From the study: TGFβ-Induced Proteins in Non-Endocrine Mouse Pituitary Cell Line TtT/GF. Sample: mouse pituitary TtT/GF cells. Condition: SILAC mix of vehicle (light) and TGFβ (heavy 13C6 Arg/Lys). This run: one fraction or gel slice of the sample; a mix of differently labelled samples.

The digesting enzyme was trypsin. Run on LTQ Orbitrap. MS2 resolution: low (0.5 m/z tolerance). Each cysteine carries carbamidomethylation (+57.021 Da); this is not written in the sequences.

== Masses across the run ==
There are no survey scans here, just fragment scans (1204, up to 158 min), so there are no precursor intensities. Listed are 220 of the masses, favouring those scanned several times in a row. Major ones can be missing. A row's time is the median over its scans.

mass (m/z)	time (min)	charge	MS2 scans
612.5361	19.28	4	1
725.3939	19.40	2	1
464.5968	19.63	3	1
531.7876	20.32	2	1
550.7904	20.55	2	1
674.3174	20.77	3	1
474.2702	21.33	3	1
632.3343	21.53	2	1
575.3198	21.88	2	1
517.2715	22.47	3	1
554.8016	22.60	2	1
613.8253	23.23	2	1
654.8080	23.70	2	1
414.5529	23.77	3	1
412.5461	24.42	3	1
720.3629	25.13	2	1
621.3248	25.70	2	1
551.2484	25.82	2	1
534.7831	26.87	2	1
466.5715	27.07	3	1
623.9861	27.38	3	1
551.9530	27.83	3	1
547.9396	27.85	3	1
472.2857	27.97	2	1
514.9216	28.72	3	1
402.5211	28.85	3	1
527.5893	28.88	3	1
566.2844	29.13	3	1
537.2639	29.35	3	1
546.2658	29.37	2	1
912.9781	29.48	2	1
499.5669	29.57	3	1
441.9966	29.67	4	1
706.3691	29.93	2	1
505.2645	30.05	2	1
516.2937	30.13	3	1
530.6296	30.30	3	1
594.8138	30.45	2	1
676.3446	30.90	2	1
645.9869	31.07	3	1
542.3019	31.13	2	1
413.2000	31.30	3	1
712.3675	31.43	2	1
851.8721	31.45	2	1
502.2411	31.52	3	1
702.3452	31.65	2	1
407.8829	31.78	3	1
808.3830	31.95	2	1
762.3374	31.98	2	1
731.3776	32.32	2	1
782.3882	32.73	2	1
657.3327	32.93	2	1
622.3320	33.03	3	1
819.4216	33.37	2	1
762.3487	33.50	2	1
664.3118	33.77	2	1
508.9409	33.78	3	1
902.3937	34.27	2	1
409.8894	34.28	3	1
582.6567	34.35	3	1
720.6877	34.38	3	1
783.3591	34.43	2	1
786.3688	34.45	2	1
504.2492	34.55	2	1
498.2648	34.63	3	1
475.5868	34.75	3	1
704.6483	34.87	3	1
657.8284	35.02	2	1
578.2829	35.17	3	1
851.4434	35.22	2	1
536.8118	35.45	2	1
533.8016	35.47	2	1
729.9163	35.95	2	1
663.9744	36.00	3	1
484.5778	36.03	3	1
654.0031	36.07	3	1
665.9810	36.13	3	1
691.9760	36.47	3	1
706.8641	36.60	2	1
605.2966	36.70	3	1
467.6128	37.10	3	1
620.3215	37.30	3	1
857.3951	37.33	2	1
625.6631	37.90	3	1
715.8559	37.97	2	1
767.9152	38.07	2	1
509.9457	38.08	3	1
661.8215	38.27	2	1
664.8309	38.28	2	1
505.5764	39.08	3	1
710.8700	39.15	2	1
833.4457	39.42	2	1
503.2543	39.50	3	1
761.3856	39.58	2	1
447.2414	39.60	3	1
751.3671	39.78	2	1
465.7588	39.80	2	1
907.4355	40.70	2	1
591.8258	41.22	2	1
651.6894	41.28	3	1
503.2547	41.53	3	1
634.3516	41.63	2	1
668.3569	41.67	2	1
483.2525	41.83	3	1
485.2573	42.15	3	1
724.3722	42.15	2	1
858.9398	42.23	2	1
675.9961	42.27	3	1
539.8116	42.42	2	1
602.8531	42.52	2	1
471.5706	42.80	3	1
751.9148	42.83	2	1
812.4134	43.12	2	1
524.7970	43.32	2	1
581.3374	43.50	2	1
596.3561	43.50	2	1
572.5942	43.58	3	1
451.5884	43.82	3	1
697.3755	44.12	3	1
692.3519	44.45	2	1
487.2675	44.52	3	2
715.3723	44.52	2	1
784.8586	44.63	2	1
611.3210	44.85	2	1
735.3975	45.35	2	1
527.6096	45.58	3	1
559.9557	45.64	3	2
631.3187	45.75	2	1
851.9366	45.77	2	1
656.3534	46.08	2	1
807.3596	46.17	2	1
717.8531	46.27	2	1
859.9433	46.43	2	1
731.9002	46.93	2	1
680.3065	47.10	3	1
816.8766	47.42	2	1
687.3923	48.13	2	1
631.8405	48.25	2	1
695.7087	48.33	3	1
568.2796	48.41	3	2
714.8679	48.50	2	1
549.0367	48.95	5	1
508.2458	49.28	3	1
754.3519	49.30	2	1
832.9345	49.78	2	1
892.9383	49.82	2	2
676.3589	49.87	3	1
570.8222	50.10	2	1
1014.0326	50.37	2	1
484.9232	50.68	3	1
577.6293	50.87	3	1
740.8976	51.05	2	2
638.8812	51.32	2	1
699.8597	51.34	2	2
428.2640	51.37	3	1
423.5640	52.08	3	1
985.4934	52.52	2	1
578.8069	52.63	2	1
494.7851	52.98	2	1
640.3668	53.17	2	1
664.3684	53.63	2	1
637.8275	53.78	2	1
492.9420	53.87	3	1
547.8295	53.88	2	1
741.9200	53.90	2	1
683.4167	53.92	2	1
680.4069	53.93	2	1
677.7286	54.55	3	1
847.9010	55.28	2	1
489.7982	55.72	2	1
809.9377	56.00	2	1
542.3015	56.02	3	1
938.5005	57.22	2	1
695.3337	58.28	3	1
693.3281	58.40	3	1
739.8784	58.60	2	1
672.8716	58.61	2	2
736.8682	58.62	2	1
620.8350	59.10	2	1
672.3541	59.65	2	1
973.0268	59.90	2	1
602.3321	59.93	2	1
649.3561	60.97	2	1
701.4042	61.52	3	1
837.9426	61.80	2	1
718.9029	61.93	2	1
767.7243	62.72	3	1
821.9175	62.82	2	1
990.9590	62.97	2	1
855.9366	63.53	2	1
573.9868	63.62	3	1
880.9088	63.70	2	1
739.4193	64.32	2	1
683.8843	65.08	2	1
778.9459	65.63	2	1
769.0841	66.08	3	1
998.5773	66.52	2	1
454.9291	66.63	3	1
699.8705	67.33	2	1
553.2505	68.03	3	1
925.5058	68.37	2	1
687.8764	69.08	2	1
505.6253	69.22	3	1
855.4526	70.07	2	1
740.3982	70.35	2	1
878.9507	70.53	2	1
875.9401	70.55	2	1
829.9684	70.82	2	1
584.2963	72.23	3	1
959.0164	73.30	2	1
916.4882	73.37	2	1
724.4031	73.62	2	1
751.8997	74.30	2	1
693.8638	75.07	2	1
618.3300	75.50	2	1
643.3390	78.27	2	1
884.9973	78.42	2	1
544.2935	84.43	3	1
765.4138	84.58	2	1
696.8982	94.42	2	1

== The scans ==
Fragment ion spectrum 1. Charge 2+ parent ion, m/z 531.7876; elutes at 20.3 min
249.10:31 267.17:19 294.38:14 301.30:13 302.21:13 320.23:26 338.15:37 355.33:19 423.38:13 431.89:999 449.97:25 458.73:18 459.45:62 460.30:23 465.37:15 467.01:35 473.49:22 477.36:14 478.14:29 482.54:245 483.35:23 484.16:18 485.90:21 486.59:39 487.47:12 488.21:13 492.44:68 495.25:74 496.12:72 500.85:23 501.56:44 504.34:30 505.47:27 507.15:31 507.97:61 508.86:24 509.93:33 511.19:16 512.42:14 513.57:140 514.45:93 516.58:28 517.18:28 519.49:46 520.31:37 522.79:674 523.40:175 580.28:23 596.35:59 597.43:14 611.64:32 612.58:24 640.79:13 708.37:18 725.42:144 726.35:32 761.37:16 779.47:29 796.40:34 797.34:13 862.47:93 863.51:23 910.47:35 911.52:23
Marked peaks:
431.89  y7 2+
522.79  parent-H2O 2+
482.54  y8 2+
725.42  y6
862.47  y7
596.35  y5
910.47  b8
726.35  y6 M+1
779.47  b7
320.23  b3-H2O
863.51  y7 M+1
911.52  b8 M+1
580.28  b5
597.43  y5 M+1
Shortlist:
1. VTHELQAMK(+6) (99%)
Source protein: 26S proteasome regulatory subunit 6A (Psmc3, O88685)

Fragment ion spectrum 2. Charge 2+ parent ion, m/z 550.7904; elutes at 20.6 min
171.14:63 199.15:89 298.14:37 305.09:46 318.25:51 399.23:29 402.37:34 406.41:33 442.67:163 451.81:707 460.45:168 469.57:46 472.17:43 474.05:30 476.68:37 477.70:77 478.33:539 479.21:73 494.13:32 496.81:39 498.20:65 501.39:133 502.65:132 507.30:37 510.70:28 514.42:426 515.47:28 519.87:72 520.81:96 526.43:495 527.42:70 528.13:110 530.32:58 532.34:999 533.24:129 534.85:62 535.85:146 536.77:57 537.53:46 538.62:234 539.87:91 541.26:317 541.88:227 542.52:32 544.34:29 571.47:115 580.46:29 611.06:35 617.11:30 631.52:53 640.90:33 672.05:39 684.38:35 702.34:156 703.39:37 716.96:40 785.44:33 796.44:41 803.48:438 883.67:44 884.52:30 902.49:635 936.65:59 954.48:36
Marked peaks:
451.81  y8 2+
902.49  y8
803.48  y7
541.88  parent-H2O 2+
702.34  y6
501.39  y9 2+
571.47  y5
199.15  b2
171.14  a2
936.65  b9-H2O
530.32  b5
883.67  b8
796.44  b7
298.14  b3
703.39  y6 M+1
954.48  b9
684.38  y6-H2O
785.44  y7-H2O
399.23  b4
Shortlist:
1. VVVTMEHSAK (99%)
Source protein: Succinyl-CoA:3-ketoacid coenzyme A transferase 1, mitochondrial (Oxct1, Q9D0K2)

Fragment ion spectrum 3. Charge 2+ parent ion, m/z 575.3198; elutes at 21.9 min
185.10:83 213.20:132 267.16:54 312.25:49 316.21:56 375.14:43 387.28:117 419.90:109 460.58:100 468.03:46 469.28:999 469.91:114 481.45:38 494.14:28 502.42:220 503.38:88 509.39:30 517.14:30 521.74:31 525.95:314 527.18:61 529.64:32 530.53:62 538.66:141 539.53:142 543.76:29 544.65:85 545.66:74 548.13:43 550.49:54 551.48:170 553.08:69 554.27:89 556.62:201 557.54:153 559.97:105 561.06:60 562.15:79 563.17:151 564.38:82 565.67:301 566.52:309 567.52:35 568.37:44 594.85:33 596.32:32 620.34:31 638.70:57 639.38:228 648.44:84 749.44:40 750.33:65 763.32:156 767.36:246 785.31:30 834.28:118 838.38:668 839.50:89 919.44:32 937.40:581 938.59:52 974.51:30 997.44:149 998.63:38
Marked peaks:
469.28  y8 2+
838.38  y7
937.40  y8
525.95  y9 2+
566.52  parent-H2O 2+
767.36  y6
639.38  y5
502.42  y4
763.32  b7
997.44  b9
213.20  b2
834.28  b8
387.28  y3
419.90  y7 2+
839.50  y7 M+1
503.38  y4 M+1
648.44  b6
185.10  a2
750.33  y6-NH3
316.21  y2
938.59  y8 M+1
312.25  b3
749.44  y6-H2O
998.63  b9 M+1
919.44  y8-H2O
620.34  a6
494.14  b5-NH3
Shortlist:
1. VLVAQHDAYK(+6) (99%)
Source protein: Electron transfer flavoprotein subunit alpha, mitochondrial (Etfa, Q99LC5)

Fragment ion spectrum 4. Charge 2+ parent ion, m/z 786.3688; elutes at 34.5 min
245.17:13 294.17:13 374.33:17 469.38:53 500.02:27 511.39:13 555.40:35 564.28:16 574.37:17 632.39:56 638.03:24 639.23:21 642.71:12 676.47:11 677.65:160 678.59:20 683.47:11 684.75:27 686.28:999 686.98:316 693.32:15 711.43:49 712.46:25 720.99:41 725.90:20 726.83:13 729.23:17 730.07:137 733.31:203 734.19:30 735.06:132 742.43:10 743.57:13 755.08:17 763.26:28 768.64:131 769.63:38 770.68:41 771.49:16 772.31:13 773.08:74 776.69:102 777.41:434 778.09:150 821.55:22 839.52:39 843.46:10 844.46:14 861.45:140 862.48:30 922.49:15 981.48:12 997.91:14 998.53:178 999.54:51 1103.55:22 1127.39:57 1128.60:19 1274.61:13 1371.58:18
Marked peaks:
686.28  y10 2+
777.41  parent-H2O 2+
733.31  y5
998.53  y7
677.65  y10-H2O 2+
861.45  y6
730.07  y11 2+
632.39  y4
469.38  y3
999.54  y7 M+1
711.43  b6
720.99  y11-H2O 2+
839.52  b7
555.40  y8-H2O 2+
862.48  y6 M+1
734.19  y5 M+1
500.02  y7 2+
712.46  b6 M+1
638.03  y9 2+
821.55  b7-H2O
1103.55  b9
574.37  b5
Shortlist:
1. ISPFEHQTYCQR(+6) (99%)
Source protein: Mitogen-activated protein kinase 1 (Mapk1, P63085) (or a close relative)

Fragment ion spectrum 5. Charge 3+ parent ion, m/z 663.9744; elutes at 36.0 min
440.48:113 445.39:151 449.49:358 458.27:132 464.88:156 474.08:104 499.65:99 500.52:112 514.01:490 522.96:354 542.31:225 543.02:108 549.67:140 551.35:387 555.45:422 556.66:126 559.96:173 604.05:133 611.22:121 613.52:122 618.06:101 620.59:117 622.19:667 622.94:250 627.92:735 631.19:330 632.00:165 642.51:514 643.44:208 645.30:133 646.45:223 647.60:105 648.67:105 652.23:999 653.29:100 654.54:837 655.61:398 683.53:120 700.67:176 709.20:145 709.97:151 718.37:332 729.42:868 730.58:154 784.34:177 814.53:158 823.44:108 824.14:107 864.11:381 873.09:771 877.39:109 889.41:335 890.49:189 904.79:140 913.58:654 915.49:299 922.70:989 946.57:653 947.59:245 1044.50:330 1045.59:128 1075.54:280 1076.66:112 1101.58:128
Marked peaks:
922.70  b17 2+
729.42  y7
654.54  y12 2+
873.09  b16 2+
946.57  y9
642.51  y6
555.45  y5
551.35  b10 2+
522.96  b9 2+
889.41  y8
718.37  y13 2+ or b13 2+
631.19  b11 2+
1044.50  b9
915.49  b8
1075.54  y10
947.59  y9 M+1
542.31  b10-H2O 2+
643.44  y6 M+1
890.49  y8 M+1
784.34  b7
814.53  b15-H2O 2+
730.58  y7 M+1
445.39  y8 2+
604.05  y11 2+
458.27  b8 2+ or y4
1045.59  b9 M+1
1101.58  b10
1076.66  y10 M+1
823.44  b15 2+
474.08  y9 2+
Shortlist:
1. AMHQSQTMEGCSSPIVVK (99%)
Source protein: CUGBP Elav-like family member 2 (Celf2, Q9Z0H4)

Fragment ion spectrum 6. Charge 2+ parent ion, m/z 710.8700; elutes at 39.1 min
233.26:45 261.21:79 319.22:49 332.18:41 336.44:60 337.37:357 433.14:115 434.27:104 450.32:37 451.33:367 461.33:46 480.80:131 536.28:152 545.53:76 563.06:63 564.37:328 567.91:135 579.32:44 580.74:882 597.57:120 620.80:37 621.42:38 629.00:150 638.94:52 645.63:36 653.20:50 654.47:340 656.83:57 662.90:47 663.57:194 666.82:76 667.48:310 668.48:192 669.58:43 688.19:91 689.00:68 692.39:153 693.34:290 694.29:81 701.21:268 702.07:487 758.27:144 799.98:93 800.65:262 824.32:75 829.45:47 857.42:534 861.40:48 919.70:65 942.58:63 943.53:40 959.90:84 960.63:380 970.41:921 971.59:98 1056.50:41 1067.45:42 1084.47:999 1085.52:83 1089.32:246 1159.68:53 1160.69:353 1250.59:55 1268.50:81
Marked peaks:
1084.47  b9
970.41  b8
580.74  y10 2+
857.42  b7
702.07  parent-H2O 2+
960.63  y8
451.33  y4
337.37  y3
1160.69  y10
654.47  y11 2+
564.37  y5
800.65  y7
1089.32  y9
663.57  y6
536.28  y9-H2O 2+
758.27  b6
480.80  y8 2+
433.14  a4 or y4-H2O
971.59  b8 M+1
1085.52  b9 M+1
1268.50  b11
261.21  b2
545.53  y9 2+
1250.59  b11-H2O
319.22  y3-H2O
829.45  a7
461.33  b4
233.26  a2
1067.45  b9-NH3
1056.50  a9
332.18  b3
621.42  b5
Shortlist:
1. LFAECHVINPSK(+6) (99%)
Source protein: E3 ubiquitin-protein ligase ARIH1 (Arih1, Q9Z1K5)

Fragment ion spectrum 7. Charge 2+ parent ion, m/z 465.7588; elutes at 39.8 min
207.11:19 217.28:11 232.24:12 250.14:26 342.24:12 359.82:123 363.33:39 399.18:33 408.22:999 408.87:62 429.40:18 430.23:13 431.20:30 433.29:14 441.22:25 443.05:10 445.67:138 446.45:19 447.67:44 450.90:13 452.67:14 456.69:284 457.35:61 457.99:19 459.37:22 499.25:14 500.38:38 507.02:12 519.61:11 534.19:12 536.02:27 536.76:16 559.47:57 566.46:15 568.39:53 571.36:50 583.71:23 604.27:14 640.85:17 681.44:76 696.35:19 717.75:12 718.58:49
Marked peaks:
408.22  y7 2+
456.69  parent-H2O 2+
359.82  y6 2+
681.44  b6
568.39  b5
571.36  y5
718.58  y6
363.33  y3
500.38  y4
431.20  b4
250.14  y2
Shortlist:
1. DPFAHLPK(+6) (99%)
Source protein: Elongation factor 1-gamma (Eef1g, Q9D8N0)

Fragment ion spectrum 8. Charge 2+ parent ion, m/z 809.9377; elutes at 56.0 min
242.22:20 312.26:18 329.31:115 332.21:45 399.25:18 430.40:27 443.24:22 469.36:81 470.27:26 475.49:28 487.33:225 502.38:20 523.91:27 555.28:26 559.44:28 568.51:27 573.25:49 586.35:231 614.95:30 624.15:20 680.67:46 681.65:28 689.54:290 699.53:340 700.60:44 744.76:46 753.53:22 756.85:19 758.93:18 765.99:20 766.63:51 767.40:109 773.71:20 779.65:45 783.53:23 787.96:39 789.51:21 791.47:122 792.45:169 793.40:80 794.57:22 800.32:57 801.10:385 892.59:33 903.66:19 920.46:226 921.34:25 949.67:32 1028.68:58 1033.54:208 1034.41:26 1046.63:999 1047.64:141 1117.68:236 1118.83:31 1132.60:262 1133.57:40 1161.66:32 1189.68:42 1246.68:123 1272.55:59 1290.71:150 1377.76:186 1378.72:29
Marked peaks:
1046.63  y10
801.10  parent-H2O 2+
699.53  y7
689.54  y13 2+
1132.60  b10
1117.68  y11
586.35  y6
920.46  b8
487.33  y5
1033.54  b9
1377.76  y13
1290.71  b12
1047.64  y10 M+1
1246.68  y12
329.31  y3
469.36  y5-H2O
1028.68  y10-H2O
573.25  b5
700.60  y7 M+1
1189.68  b11
1133.57  b10 M+1
1161.66  a11
949.67  y9
1118.83  y11 M+1
1378.72  y13 M+1
475.49  y9 2+
559.44  y11 2+
430.40  y4
523.91  y10 2+
555.28  b5-H2O
1034.41  b9 M+1
921.34  b8 M+1
753.53  y14 2+
789.51  b7-H2O
242.22  b2
Shortlist:
1. LQMEAPHIIVGTPGR (99%)
Source protein: Eukaryotic initiation factor 4A-I (Eif4a1, P60843)

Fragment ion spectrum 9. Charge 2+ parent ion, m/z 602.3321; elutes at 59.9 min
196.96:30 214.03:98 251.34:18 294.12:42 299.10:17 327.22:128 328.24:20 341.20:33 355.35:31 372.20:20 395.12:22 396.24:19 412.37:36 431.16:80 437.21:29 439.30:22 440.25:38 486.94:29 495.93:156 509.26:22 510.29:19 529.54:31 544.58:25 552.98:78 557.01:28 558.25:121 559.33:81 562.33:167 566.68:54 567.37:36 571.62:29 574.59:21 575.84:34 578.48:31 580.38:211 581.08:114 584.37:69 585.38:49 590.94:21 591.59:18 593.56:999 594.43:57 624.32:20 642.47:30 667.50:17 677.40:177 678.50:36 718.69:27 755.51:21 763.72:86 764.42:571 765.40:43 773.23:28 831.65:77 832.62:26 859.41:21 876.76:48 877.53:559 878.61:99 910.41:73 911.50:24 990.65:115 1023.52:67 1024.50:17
Marked peaks:
593.56  parent-H2O 2+
764.42  y6
877.53  y7
677.40  y5
562.33  y4
495.93  y8 2+
327.22  b3
990.65  y8
878.61  y7 M+1
214.03  b2
910.41  b8
1023.52  b9
765.40  y6 M+1
294.12  y2
440.25  b4
678.50  y5 M+1
412.37  a4
642.47  b6
911.50  b8 M+1
509.26  b5-H2O
439.30  y7 2+
859.41  y7-H2O
624.32  b6-H2O
1024.50  b9 M+1
Shortlist:
1. VNILSDMHLR(+6) (99%)
Source protein: RNA-binding protein FXR1 (Fxr1, Q61584)

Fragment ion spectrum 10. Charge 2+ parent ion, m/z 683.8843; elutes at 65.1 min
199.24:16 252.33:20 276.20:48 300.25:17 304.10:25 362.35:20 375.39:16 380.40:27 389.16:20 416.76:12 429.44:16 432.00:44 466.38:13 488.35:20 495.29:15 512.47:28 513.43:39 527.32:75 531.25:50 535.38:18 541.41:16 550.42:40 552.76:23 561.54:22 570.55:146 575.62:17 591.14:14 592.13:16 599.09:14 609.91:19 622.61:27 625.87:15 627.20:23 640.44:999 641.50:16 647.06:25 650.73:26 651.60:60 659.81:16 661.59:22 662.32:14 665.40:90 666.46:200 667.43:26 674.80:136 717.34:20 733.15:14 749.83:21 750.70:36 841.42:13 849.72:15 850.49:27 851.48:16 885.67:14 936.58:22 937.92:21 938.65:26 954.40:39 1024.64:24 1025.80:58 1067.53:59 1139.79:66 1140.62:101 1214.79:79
Marked peaks:
674.80  parent-H2O 2+
1140.62  y10
1214.79  b11
651.60  y5
1067.53  b10
1025.80  y9
550.42  y4
954.40  b9
513.43  y9 2+
750.70  y6
938.65  y8
936.58  b9-H2O
Shortlist:
1. LLDSSTVTHLFK(+6) (99%)
Source protein: Proteasome subunit alpha type-6 (Psma6, Q9QUM9)

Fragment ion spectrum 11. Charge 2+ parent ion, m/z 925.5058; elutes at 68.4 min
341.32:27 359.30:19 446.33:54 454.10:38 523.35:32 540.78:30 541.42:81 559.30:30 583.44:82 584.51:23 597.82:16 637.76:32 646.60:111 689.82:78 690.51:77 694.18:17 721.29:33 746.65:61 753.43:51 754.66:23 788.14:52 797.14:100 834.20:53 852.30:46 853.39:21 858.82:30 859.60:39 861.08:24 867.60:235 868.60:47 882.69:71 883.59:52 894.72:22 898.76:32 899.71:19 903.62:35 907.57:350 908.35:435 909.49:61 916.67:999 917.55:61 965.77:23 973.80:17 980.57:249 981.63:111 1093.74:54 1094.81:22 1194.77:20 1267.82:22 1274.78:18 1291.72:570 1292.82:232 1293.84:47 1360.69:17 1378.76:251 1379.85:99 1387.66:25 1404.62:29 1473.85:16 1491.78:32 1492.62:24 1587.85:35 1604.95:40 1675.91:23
Marked peaks:
916.67  parent-H2O 2+
1291.72  y12
1378.76  y13
980.57  y9
867.60  y8
1292.82  y12 M+1
981.63  y9 M+1
646.60  y12 2+
797.14  y15 2+
1379.85  y13 M+1
583.44  y5
541.42  b5-H2O
446.33  y4
1093.74  y10
753.43  y7
868.60  y8 M+1
1604.95  b15
1587.85  b15-NH3
559.30  b5
1404.62  b13
1387.66  b13-NH3
861.08  y16 2+
1675.91  b16
584.51  y5 M+1
965.77  b9-H2O
1094.81  y10 M+1
1267.82  b12
1194.77  y11
1274.78  y12-NH3
Shortlist:
1. EQTLSPTIINGLHSIAR (99%)
Source protein: Protein transport protein Sec31A (Sec31a, Q3UPL0)

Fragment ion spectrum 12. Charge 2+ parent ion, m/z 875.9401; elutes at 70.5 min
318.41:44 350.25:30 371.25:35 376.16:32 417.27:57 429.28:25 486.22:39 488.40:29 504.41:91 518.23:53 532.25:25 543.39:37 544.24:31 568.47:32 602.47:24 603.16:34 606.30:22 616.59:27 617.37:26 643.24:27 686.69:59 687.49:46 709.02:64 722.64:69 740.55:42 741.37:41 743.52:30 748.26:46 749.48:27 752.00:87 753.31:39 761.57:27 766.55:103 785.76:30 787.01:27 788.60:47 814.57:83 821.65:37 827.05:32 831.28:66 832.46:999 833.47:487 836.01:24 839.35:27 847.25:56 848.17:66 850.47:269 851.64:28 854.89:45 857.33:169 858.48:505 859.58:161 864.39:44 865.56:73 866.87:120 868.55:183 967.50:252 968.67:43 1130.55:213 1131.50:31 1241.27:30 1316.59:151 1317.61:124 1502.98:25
Marked peaks:
850.47  y8-H2O
967.50  y9
1130.55  y10
868.55  y8
1316.59  y11
1317.61  y11 M+1
866.87  parent-H2O 2+
766.55  b6-H2O
752.00  y13 2+
417.27  b4-H2O
968.67  y9 M+1
753.31  y7-H2O
543.39  y5
603.16  b5-H2O
1131.50  y10 M+1
851.64  y8-H2O M+1
Shortlist:
1. TFSVWYVPEVTGTHK (90%)
Source protein: Filamin-A (Flna, Q8BTM8)

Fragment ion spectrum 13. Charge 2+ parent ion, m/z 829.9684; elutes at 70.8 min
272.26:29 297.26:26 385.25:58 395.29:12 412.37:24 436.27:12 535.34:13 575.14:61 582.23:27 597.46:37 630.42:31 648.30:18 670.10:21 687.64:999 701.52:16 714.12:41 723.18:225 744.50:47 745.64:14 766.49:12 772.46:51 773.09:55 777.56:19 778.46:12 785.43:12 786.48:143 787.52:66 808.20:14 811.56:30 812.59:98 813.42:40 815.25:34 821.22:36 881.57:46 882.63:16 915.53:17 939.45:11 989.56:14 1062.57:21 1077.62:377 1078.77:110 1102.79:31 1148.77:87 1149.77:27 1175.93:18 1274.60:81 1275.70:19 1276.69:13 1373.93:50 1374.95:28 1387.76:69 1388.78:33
Marked peaks:
687.64  y12 2+
1077.62  y9
723.18  y13 2+
1078.77  y9 M+1
1148.77  y10
1274.60  b12
1387.76  b13
385.25  y3
772.46  y14 2+
1373.93  y12
744.50  y6
881.57  y7
597.46  y5
821.22  parent-H2O 2+
1388.78  b13 M+1
272.26  y2
1374.95  y12 M+1
582.23  b6
1149.77  y10 M+1
1062.57  b10
1275.70  b12 M+1
915.53  b9
882.63  y7 M+1
745.64  y6 M+1
Shortlist:
1. DVAPQAPVHFLVIPR (99%)
Source protein: Adenosine 5'-monophosphoramidase HINT2 (Hint2, Q9D0S9)

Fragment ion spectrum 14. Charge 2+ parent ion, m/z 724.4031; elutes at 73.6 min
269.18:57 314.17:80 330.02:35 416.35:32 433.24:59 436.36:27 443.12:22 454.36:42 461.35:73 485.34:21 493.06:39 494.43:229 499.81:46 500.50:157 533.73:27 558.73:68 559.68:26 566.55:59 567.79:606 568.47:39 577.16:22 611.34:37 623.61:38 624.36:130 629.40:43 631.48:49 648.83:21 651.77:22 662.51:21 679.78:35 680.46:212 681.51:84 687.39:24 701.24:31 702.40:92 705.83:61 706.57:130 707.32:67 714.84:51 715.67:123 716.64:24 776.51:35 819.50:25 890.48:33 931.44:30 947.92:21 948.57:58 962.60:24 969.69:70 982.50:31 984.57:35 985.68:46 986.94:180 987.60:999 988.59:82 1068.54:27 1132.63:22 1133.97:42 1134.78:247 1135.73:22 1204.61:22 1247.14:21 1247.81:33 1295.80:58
Marked peaks:
987.60  y8
567.79  y9 2+
1134.78  y9
494.43  y8 2+
500.50  y4
624.36  y10 2+
715.67  parent-H2O 2+
988.59  y8 M+1
314.17  b3
461.35  b4
969.69  y8-H2O
948.57  b8
1295.80  b11
629.40  y5
776.51  y6
890.48  y7
1247.81  y10
819.50  b7
1135.73  y9 M+1
Shortlist:
1. SLIFPNFEPLHK(+6) (99%)
Source protein: FERM, ARHGEF and pleckstrin domain-containing protein 1 (Farp1, F8VPU2)

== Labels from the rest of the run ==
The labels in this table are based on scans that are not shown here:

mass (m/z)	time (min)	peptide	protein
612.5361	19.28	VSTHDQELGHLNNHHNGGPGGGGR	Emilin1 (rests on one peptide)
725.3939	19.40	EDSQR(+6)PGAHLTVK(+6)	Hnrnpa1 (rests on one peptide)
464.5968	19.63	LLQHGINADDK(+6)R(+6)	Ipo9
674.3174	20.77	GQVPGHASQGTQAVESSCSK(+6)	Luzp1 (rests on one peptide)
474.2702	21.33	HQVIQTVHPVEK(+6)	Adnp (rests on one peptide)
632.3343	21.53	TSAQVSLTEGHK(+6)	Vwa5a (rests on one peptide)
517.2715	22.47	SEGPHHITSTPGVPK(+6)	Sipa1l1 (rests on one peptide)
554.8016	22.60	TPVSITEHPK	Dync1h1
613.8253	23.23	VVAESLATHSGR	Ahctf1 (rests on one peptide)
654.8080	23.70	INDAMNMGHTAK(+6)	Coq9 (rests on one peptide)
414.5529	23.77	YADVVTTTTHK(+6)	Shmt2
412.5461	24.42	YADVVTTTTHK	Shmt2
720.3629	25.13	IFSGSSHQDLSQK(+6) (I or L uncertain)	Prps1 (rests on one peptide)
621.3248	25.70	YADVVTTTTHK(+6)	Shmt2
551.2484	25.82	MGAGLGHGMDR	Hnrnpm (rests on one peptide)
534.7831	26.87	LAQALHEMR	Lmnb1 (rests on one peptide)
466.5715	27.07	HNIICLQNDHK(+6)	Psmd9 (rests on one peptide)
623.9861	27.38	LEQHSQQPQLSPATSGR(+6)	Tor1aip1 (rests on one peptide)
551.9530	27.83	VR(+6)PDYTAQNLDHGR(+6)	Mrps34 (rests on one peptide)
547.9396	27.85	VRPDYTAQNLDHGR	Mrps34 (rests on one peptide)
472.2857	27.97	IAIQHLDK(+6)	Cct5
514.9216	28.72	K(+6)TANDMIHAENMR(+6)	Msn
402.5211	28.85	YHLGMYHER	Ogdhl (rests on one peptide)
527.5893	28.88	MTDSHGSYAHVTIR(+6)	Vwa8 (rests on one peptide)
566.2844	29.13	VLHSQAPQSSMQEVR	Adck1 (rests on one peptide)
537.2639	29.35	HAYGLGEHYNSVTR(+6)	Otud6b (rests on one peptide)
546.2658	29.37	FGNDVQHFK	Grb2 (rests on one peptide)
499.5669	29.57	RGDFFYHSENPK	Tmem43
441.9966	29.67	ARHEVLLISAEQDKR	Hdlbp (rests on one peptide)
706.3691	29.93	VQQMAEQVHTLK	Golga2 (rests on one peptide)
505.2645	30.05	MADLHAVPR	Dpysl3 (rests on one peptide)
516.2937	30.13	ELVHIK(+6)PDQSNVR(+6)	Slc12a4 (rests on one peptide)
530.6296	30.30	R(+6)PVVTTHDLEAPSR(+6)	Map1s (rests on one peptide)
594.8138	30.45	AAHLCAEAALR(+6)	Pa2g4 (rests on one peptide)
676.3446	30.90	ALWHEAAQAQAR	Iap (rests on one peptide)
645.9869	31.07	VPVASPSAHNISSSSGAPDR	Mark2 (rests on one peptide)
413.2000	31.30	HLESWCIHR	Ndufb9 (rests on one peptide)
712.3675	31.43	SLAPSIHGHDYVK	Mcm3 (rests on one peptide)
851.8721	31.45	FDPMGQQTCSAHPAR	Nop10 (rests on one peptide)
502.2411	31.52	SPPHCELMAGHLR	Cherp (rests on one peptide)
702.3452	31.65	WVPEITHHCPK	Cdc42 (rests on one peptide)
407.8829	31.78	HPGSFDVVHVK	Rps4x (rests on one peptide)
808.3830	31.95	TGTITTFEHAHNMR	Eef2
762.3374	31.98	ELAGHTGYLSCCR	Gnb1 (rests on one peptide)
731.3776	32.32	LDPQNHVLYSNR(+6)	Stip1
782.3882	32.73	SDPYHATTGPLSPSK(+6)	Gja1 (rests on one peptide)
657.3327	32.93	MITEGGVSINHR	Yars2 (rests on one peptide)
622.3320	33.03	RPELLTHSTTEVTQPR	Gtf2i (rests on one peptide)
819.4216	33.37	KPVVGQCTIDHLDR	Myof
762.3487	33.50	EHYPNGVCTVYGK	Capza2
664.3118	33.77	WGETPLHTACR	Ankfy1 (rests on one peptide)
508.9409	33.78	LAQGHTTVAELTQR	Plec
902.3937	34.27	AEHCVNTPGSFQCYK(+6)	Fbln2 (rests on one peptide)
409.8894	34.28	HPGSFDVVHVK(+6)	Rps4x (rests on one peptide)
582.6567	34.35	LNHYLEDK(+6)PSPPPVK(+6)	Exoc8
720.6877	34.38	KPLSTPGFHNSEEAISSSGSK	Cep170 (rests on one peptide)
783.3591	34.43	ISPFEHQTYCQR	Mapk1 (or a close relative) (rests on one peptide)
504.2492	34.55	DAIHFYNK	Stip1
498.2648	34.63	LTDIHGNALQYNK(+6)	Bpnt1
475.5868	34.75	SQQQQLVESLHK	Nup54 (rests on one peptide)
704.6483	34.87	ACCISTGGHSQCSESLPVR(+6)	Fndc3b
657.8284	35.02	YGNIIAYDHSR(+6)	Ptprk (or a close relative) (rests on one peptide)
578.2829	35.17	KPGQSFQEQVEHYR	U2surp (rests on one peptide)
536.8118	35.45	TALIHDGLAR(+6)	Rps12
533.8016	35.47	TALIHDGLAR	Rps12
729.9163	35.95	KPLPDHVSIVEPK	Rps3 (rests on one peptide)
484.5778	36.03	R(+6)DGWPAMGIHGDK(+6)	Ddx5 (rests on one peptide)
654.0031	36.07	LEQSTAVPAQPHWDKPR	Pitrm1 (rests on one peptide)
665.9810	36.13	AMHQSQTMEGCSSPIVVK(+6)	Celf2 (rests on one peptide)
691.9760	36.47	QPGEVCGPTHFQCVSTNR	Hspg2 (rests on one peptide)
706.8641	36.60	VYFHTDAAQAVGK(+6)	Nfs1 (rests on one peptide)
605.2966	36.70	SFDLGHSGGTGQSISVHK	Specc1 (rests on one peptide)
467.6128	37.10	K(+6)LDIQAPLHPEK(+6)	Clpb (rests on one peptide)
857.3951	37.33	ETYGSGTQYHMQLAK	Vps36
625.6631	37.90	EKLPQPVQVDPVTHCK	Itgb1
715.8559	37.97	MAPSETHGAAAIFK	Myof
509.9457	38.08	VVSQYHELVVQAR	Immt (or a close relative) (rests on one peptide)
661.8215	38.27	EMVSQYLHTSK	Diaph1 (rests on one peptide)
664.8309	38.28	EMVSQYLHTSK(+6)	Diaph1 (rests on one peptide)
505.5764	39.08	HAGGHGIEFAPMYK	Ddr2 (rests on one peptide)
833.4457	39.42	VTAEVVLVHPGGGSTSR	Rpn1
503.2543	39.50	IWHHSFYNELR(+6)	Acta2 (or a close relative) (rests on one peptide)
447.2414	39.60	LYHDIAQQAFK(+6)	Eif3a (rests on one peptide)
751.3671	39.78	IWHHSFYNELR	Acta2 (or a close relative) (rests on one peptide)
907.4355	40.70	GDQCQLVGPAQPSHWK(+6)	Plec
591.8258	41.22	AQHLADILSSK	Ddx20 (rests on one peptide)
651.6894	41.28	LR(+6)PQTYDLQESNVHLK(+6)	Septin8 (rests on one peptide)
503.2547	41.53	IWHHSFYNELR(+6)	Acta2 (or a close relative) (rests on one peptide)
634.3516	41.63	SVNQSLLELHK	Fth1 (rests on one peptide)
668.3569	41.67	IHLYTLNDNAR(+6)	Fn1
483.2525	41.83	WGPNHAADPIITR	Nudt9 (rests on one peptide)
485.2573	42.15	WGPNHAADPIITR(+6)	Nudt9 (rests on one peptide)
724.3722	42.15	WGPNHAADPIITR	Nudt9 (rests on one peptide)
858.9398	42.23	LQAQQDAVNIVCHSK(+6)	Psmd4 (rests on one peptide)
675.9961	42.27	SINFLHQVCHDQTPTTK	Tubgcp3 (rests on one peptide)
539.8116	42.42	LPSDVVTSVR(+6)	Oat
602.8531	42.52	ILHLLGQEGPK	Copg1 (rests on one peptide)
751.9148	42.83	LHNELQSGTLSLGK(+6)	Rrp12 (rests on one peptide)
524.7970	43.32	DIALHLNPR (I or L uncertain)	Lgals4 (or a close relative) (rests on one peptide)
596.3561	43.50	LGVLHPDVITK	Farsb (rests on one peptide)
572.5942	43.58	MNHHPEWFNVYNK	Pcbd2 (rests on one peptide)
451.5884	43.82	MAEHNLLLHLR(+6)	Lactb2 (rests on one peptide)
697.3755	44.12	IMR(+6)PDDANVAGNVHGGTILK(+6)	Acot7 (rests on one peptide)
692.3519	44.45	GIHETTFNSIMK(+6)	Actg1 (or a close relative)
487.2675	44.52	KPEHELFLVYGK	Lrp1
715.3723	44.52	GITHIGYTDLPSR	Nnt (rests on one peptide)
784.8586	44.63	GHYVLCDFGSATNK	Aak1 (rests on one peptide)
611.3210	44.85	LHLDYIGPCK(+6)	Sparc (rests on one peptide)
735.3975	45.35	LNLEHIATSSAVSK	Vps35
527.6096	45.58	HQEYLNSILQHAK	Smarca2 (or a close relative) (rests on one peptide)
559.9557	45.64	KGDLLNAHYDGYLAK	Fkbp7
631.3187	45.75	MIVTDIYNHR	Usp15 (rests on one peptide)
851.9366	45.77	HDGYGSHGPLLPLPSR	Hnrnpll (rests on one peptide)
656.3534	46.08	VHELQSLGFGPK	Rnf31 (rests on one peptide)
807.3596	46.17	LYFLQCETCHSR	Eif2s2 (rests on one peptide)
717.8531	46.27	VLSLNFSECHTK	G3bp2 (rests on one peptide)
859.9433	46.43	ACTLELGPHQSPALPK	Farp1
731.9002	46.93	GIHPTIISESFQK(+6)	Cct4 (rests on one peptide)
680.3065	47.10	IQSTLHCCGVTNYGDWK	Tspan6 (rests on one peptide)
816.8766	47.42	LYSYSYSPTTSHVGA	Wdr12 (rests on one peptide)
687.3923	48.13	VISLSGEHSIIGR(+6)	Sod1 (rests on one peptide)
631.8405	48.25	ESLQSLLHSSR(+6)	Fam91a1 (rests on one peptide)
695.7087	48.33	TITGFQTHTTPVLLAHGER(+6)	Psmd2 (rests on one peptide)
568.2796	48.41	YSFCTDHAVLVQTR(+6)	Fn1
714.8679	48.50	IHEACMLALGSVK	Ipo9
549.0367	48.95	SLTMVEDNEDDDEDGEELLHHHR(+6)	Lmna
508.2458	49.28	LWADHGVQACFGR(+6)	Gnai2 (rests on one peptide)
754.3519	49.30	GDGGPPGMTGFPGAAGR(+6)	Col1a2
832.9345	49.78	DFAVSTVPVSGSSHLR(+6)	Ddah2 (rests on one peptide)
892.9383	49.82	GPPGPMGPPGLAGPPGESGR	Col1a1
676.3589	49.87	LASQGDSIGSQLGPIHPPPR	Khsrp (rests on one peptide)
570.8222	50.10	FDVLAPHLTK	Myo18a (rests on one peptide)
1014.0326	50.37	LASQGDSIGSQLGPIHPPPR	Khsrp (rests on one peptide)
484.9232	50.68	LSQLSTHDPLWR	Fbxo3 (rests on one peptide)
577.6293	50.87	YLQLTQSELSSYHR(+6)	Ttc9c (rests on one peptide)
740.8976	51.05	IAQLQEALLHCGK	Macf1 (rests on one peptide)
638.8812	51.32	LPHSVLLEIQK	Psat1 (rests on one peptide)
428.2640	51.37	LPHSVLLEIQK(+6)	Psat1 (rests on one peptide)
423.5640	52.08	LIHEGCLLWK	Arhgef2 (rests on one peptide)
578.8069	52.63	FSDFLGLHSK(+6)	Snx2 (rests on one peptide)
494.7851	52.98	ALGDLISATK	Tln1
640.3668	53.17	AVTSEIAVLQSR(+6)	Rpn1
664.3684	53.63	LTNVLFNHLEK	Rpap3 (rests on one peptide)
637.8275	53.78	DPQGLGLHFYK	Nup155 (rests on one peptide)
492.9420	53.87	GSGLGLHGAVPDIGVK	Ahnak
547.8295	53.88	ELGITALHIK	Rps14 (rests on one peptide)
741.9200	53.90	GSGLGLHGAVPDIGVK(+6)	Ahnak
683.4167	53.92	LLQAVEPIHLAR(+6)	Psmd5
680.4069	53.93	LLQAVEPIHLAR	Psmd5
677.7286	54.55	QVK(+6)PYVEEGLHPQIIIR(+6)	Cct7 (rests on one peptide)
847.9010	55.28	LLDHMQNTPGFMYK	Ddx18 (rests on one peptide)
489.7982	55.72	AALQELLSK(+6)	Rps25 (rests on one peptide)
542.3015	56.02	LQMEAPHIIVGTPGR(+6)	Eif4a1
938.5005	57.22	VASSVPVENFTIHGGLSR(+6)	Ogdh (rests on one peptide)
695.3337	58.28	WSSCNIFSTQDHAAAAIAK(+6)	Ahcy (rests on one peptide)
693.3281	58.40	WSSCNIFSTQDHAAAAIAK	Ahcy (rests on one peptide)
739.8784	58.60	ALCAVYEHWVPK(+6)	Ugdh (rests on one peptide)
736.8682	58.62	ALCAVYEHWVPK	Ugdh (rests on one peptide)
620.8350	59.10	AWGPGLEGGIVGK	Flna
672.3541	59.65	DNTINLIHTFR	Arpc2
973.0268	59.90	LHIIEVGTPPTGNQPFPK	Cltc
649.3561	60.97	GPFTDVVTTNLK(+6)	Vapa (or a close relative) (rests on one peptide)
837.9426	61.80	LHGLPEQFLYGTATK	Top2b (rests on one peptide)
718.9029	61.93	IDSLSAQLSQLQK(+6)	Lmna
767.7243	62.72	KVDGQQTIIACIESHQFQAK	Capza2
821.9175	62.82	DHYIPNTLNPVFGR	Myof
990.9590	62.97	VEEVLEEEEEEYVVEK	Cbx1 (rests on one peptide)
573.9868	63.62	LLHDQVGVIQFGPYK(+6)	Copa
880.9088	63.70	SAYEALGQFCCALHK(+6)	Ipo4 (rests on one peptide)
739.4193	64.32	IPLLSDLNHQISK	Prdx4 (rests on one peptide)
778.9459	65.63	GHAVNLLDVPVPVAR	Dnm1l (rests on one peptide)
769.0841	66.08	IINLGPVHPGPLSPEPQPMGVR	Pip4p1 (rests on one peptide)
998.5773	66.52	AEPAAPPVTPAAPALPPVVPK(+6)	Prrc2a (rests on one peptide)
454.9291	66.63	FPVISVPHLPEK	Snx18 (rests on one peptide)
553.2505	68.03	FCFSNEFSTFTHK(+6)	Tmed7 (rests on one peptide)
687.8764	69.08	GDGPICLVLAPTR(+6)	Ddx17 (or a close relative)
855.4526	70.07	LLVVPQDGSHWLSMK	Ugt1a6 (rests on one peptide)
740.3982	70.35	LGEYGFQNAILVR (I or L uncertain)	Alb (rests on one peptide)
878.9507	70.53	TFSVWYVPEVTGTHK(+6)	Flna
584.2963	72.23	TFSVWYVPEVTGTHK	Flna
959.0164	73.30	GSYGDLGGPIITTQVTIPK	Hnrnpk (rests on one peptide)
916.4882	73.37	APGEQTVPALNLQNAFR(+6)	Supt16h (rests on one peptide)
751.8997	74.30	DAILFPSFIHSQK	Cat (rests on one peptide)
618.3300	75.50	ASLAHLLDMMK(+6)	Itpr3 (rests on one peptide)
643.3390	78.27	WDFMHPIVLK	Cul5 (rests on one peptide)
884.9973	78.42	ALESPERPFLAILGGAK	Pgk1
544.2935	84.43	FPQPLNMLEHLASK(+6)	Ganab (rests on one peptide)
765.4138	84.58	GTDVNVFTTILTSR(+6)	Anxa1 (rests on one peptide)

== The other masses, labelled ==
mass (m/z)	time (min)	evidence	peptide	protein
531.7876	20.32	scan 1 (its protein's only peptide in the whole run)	VTHELQAMK(+6)	Psmc3 (rests on one peptide)
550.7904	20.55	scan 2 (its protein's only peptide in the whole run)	VVVTMEHSAK	Oxct1 (rests on one peptide)
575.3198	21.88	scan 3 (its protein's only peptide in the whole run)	VLVAQHDAYK(+6)	Etfa (rests on one peptide)
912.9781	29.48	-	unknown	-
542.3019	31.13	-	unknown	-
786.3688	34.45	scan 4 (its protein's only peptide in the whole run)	ISPFEHQTYCQR(+6)	Mapk1 (or a close relative) (rests on one peptide)
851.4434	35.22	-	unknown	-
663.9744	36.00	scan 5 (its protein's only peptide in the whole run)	AMHQSQTMEGCSSPIVVK	Celf2 (rests on one peptide)
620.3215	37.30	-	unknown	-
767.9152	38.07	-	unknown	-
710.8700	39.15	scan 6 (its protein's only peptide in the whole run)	LFAECHVINPSK(+6)	Arih1 (rests on one peptide)
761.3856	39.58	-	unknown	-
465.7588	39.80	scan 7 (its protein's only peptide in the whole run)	DPFAHLPK(+6)	Eef1g (rests on one peptide)
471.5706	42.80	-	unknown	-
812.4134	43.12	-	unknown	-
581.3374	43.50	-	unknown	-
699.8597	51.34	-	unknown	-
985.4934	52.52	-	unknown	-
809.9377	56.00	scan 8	LQMEAPHIIVGTPGR	Eif4a1
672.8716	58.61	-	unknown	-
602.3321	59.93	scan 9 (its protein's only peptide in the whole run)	VNILSDMHLR(+6)	Fxr1 (rests on one peptide)
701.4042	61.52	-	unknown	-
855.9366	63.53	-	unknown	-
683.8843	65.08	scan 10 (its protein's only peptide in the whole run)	LLDSSTVTHLFK(+6)	Psma6 (rests on one peptide)
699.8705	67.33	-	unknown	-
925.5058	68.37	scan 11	EQTLSPTIINGLHSIAR	Sec31a
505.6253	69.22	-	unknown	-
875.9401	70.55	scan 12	TFSVWYVPEVTGTHK	Flna
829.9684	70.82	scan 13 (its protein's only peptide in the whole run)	DVAPQAPVHFLVIPR	Hint2 (rests on one peptide)
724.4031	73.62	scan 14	SLIFPNFEPLHK(+6)	Farp1
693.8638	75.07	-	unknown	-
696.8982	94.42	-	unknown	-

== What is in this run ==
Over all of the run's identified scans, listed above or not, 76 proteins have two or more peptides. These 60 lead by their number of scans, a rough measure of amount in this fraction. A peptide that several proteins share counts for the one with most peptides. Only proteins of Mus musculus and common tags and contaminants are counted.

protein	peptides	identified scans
Elongation factor 1-alpha 1 (Eef1a1, P10126)	2	66
Galectin-1 (Lgals1, P16045)	3	58
Plectin (Plec, Q9QXS1)	8	16
Filamin-A (Flna, Q8BTM8)	6	16
Fibronectin (Fn1, P11276)	4	12
Serine hydroxymethyltransferase, mitochondrial (Shmt2, Q9CZN7)	2	10
Collagen alpha-1(I) chain (Col1a1, P11087)	5	9
Filamin-B (Flnb, Q80X90)	4	9
Talin-1 (Tln1, P26039)	5	8
Collagen alpha-2(I) chain (Col1a2, Q01149)	5	8
Actin, cytoplasmic 2 (Actg1, P63260) (or a close relative)	3	8
Myoferlin (Myof, Q69ZN7)	3	7
Alpha-actinin-1 (Actn1, Q7TPR4)	3	6
Coatomer subunit alpha (Copa, Q8CIE6)	3	6
AHNAK nucleoprotein (Ahnak, E9Q616)	3	6
Phosphoglycerate kinase 1 (Pgk1, P09411)	2	6
Clathrin heavy chain 1 (Cltc, Q68FD5)	3	5
Dolichyl-diphosphooligosaccharide--protein glycosyltransferase subunit 1 (Rpn1, Q91YQ5)	3	5
Eukaryotic peptide chain release factor GTP-binding subunit ERF3B (Gspt2, Q149F3) (or a close relative)	2	5
Eukaryotic initiation factor 4A-I (Eif4a1, P60843)	2	5
Spectrin beta chain, non-erythrocytic 1 (Sptbn1, Q62261)	2	5
Leucine-rich repeat-containing protein 59 (Lrrc59, Q922Q8)	2	5
Prolow-density lipoprotein receptor-related protein 1 (Lrp1, Q91ZX7)	2	5
Fatty acid synthase (Fasn, P19096)	2	5
C-type mannose receptor 2 (Mrc2, Q64449)	2	5
26S proteasome non-ATPase regulatory subunit 5 (Psmd5, Q8BJY1)	2	5
CUGBP Elav-like family member 1 (Celf1, P28659)	2	5
Protein transport protein Sec31A (Sec31a, Q3UPL0)	2	4
Fibronectin type III domain-containing protein 3B (Fndc3b, Q6NWW9)	2	4
Small ribosomal subunit protein eS12 (Rps12, P63323)	2	4
Ornithine aminotransferase, mitochondrial (Oat, P29758)	2	4
T-complex protein 1 subunit epsilon (Cct5, P80316)	2	4
Moesin (Msn, P26041)	2	4
Alpha-enolase (Eno1, P17182)	2	4
F-actin-capping protein subunit alpha-2 (Capza2, P47754)	2	4
Nuclear autoantigenic sperm protein (Nasp, Q99MD9)	2	4
Reticulon-4 (Rtn4, Q99P72)	2	4
Fibrillin-1 (Fbn1, Q61554)	2	4
Integrin beta-1 (Itgb1, P09055)	2	4
Exosome complex exonuclease RRP44 (Dis3, Q9CSH3)	3	3
FERM, ARHGEF and pleckstrin domain-containing protein 1 (Farp1, F8VPU2)	2	3
Peptidyl-prolyl cis-trans isomerase FKBP7 (Fkbp7, O54998)	2	3
Prelamin-A/C (Lmna, P48678)	2	3
Methionine--tRNA ligase, cytoplasmic (Mars1, Q68FL6)	2	3
Sodium/potassium-transporting ATPase subunit alpha-1 (Atp1a1, Q8VDN2)	2	3
Elongation factor 2 (Eef2, P58252)	2	3
Exocyst complex component 8 (Exoc8, Q6PGF7)	2	3
Volume-regulated anion channel subunit LRRC8C (Lrrc8c, Q8R502)	2	3
Pyruvate dehydrogenase E1 component subunit alpha, somatic form, mitochondrial (Pdha1, P35486)	2	3
Vacuolar protein sorting-associated protein 35 (Vps35, Q9EQH3)	2	3
Vacuolar protein-sorting-associated protein 36 (Vps36, Q91XD6)	2	3
Coatomer subunit delta (Arcn1, Q5XJY5)	2	3
Cytoplasmic dynein 1 heavy chain 1 (Dync1h1, Q9JHU4)	2	3
Collagen alpha-1(V) chain (Col5a1, O88207)	2	3
Protein SCO2 homolog, mitochondrial (Sco2, Q8VCL2)	2	3
Stress-induced-phosphoprotein 1 (Stip1, Q60864)	2	3
Probable ATP-dependent RNA helicase DDX17 (Ddx17, Q501J6) (or a close relative)	2	3
NADH dehydrogenase [ubiquinone] iron-sulfur protein 2, mitochondrial (Ndufs2, Q91WD5)	2	3
Alpha-actinin-4 (Actn4, P57780)	2	3
Actin-related protein 2/3 complex subunit 2 (Arpc2, Q9CVB6)	2	3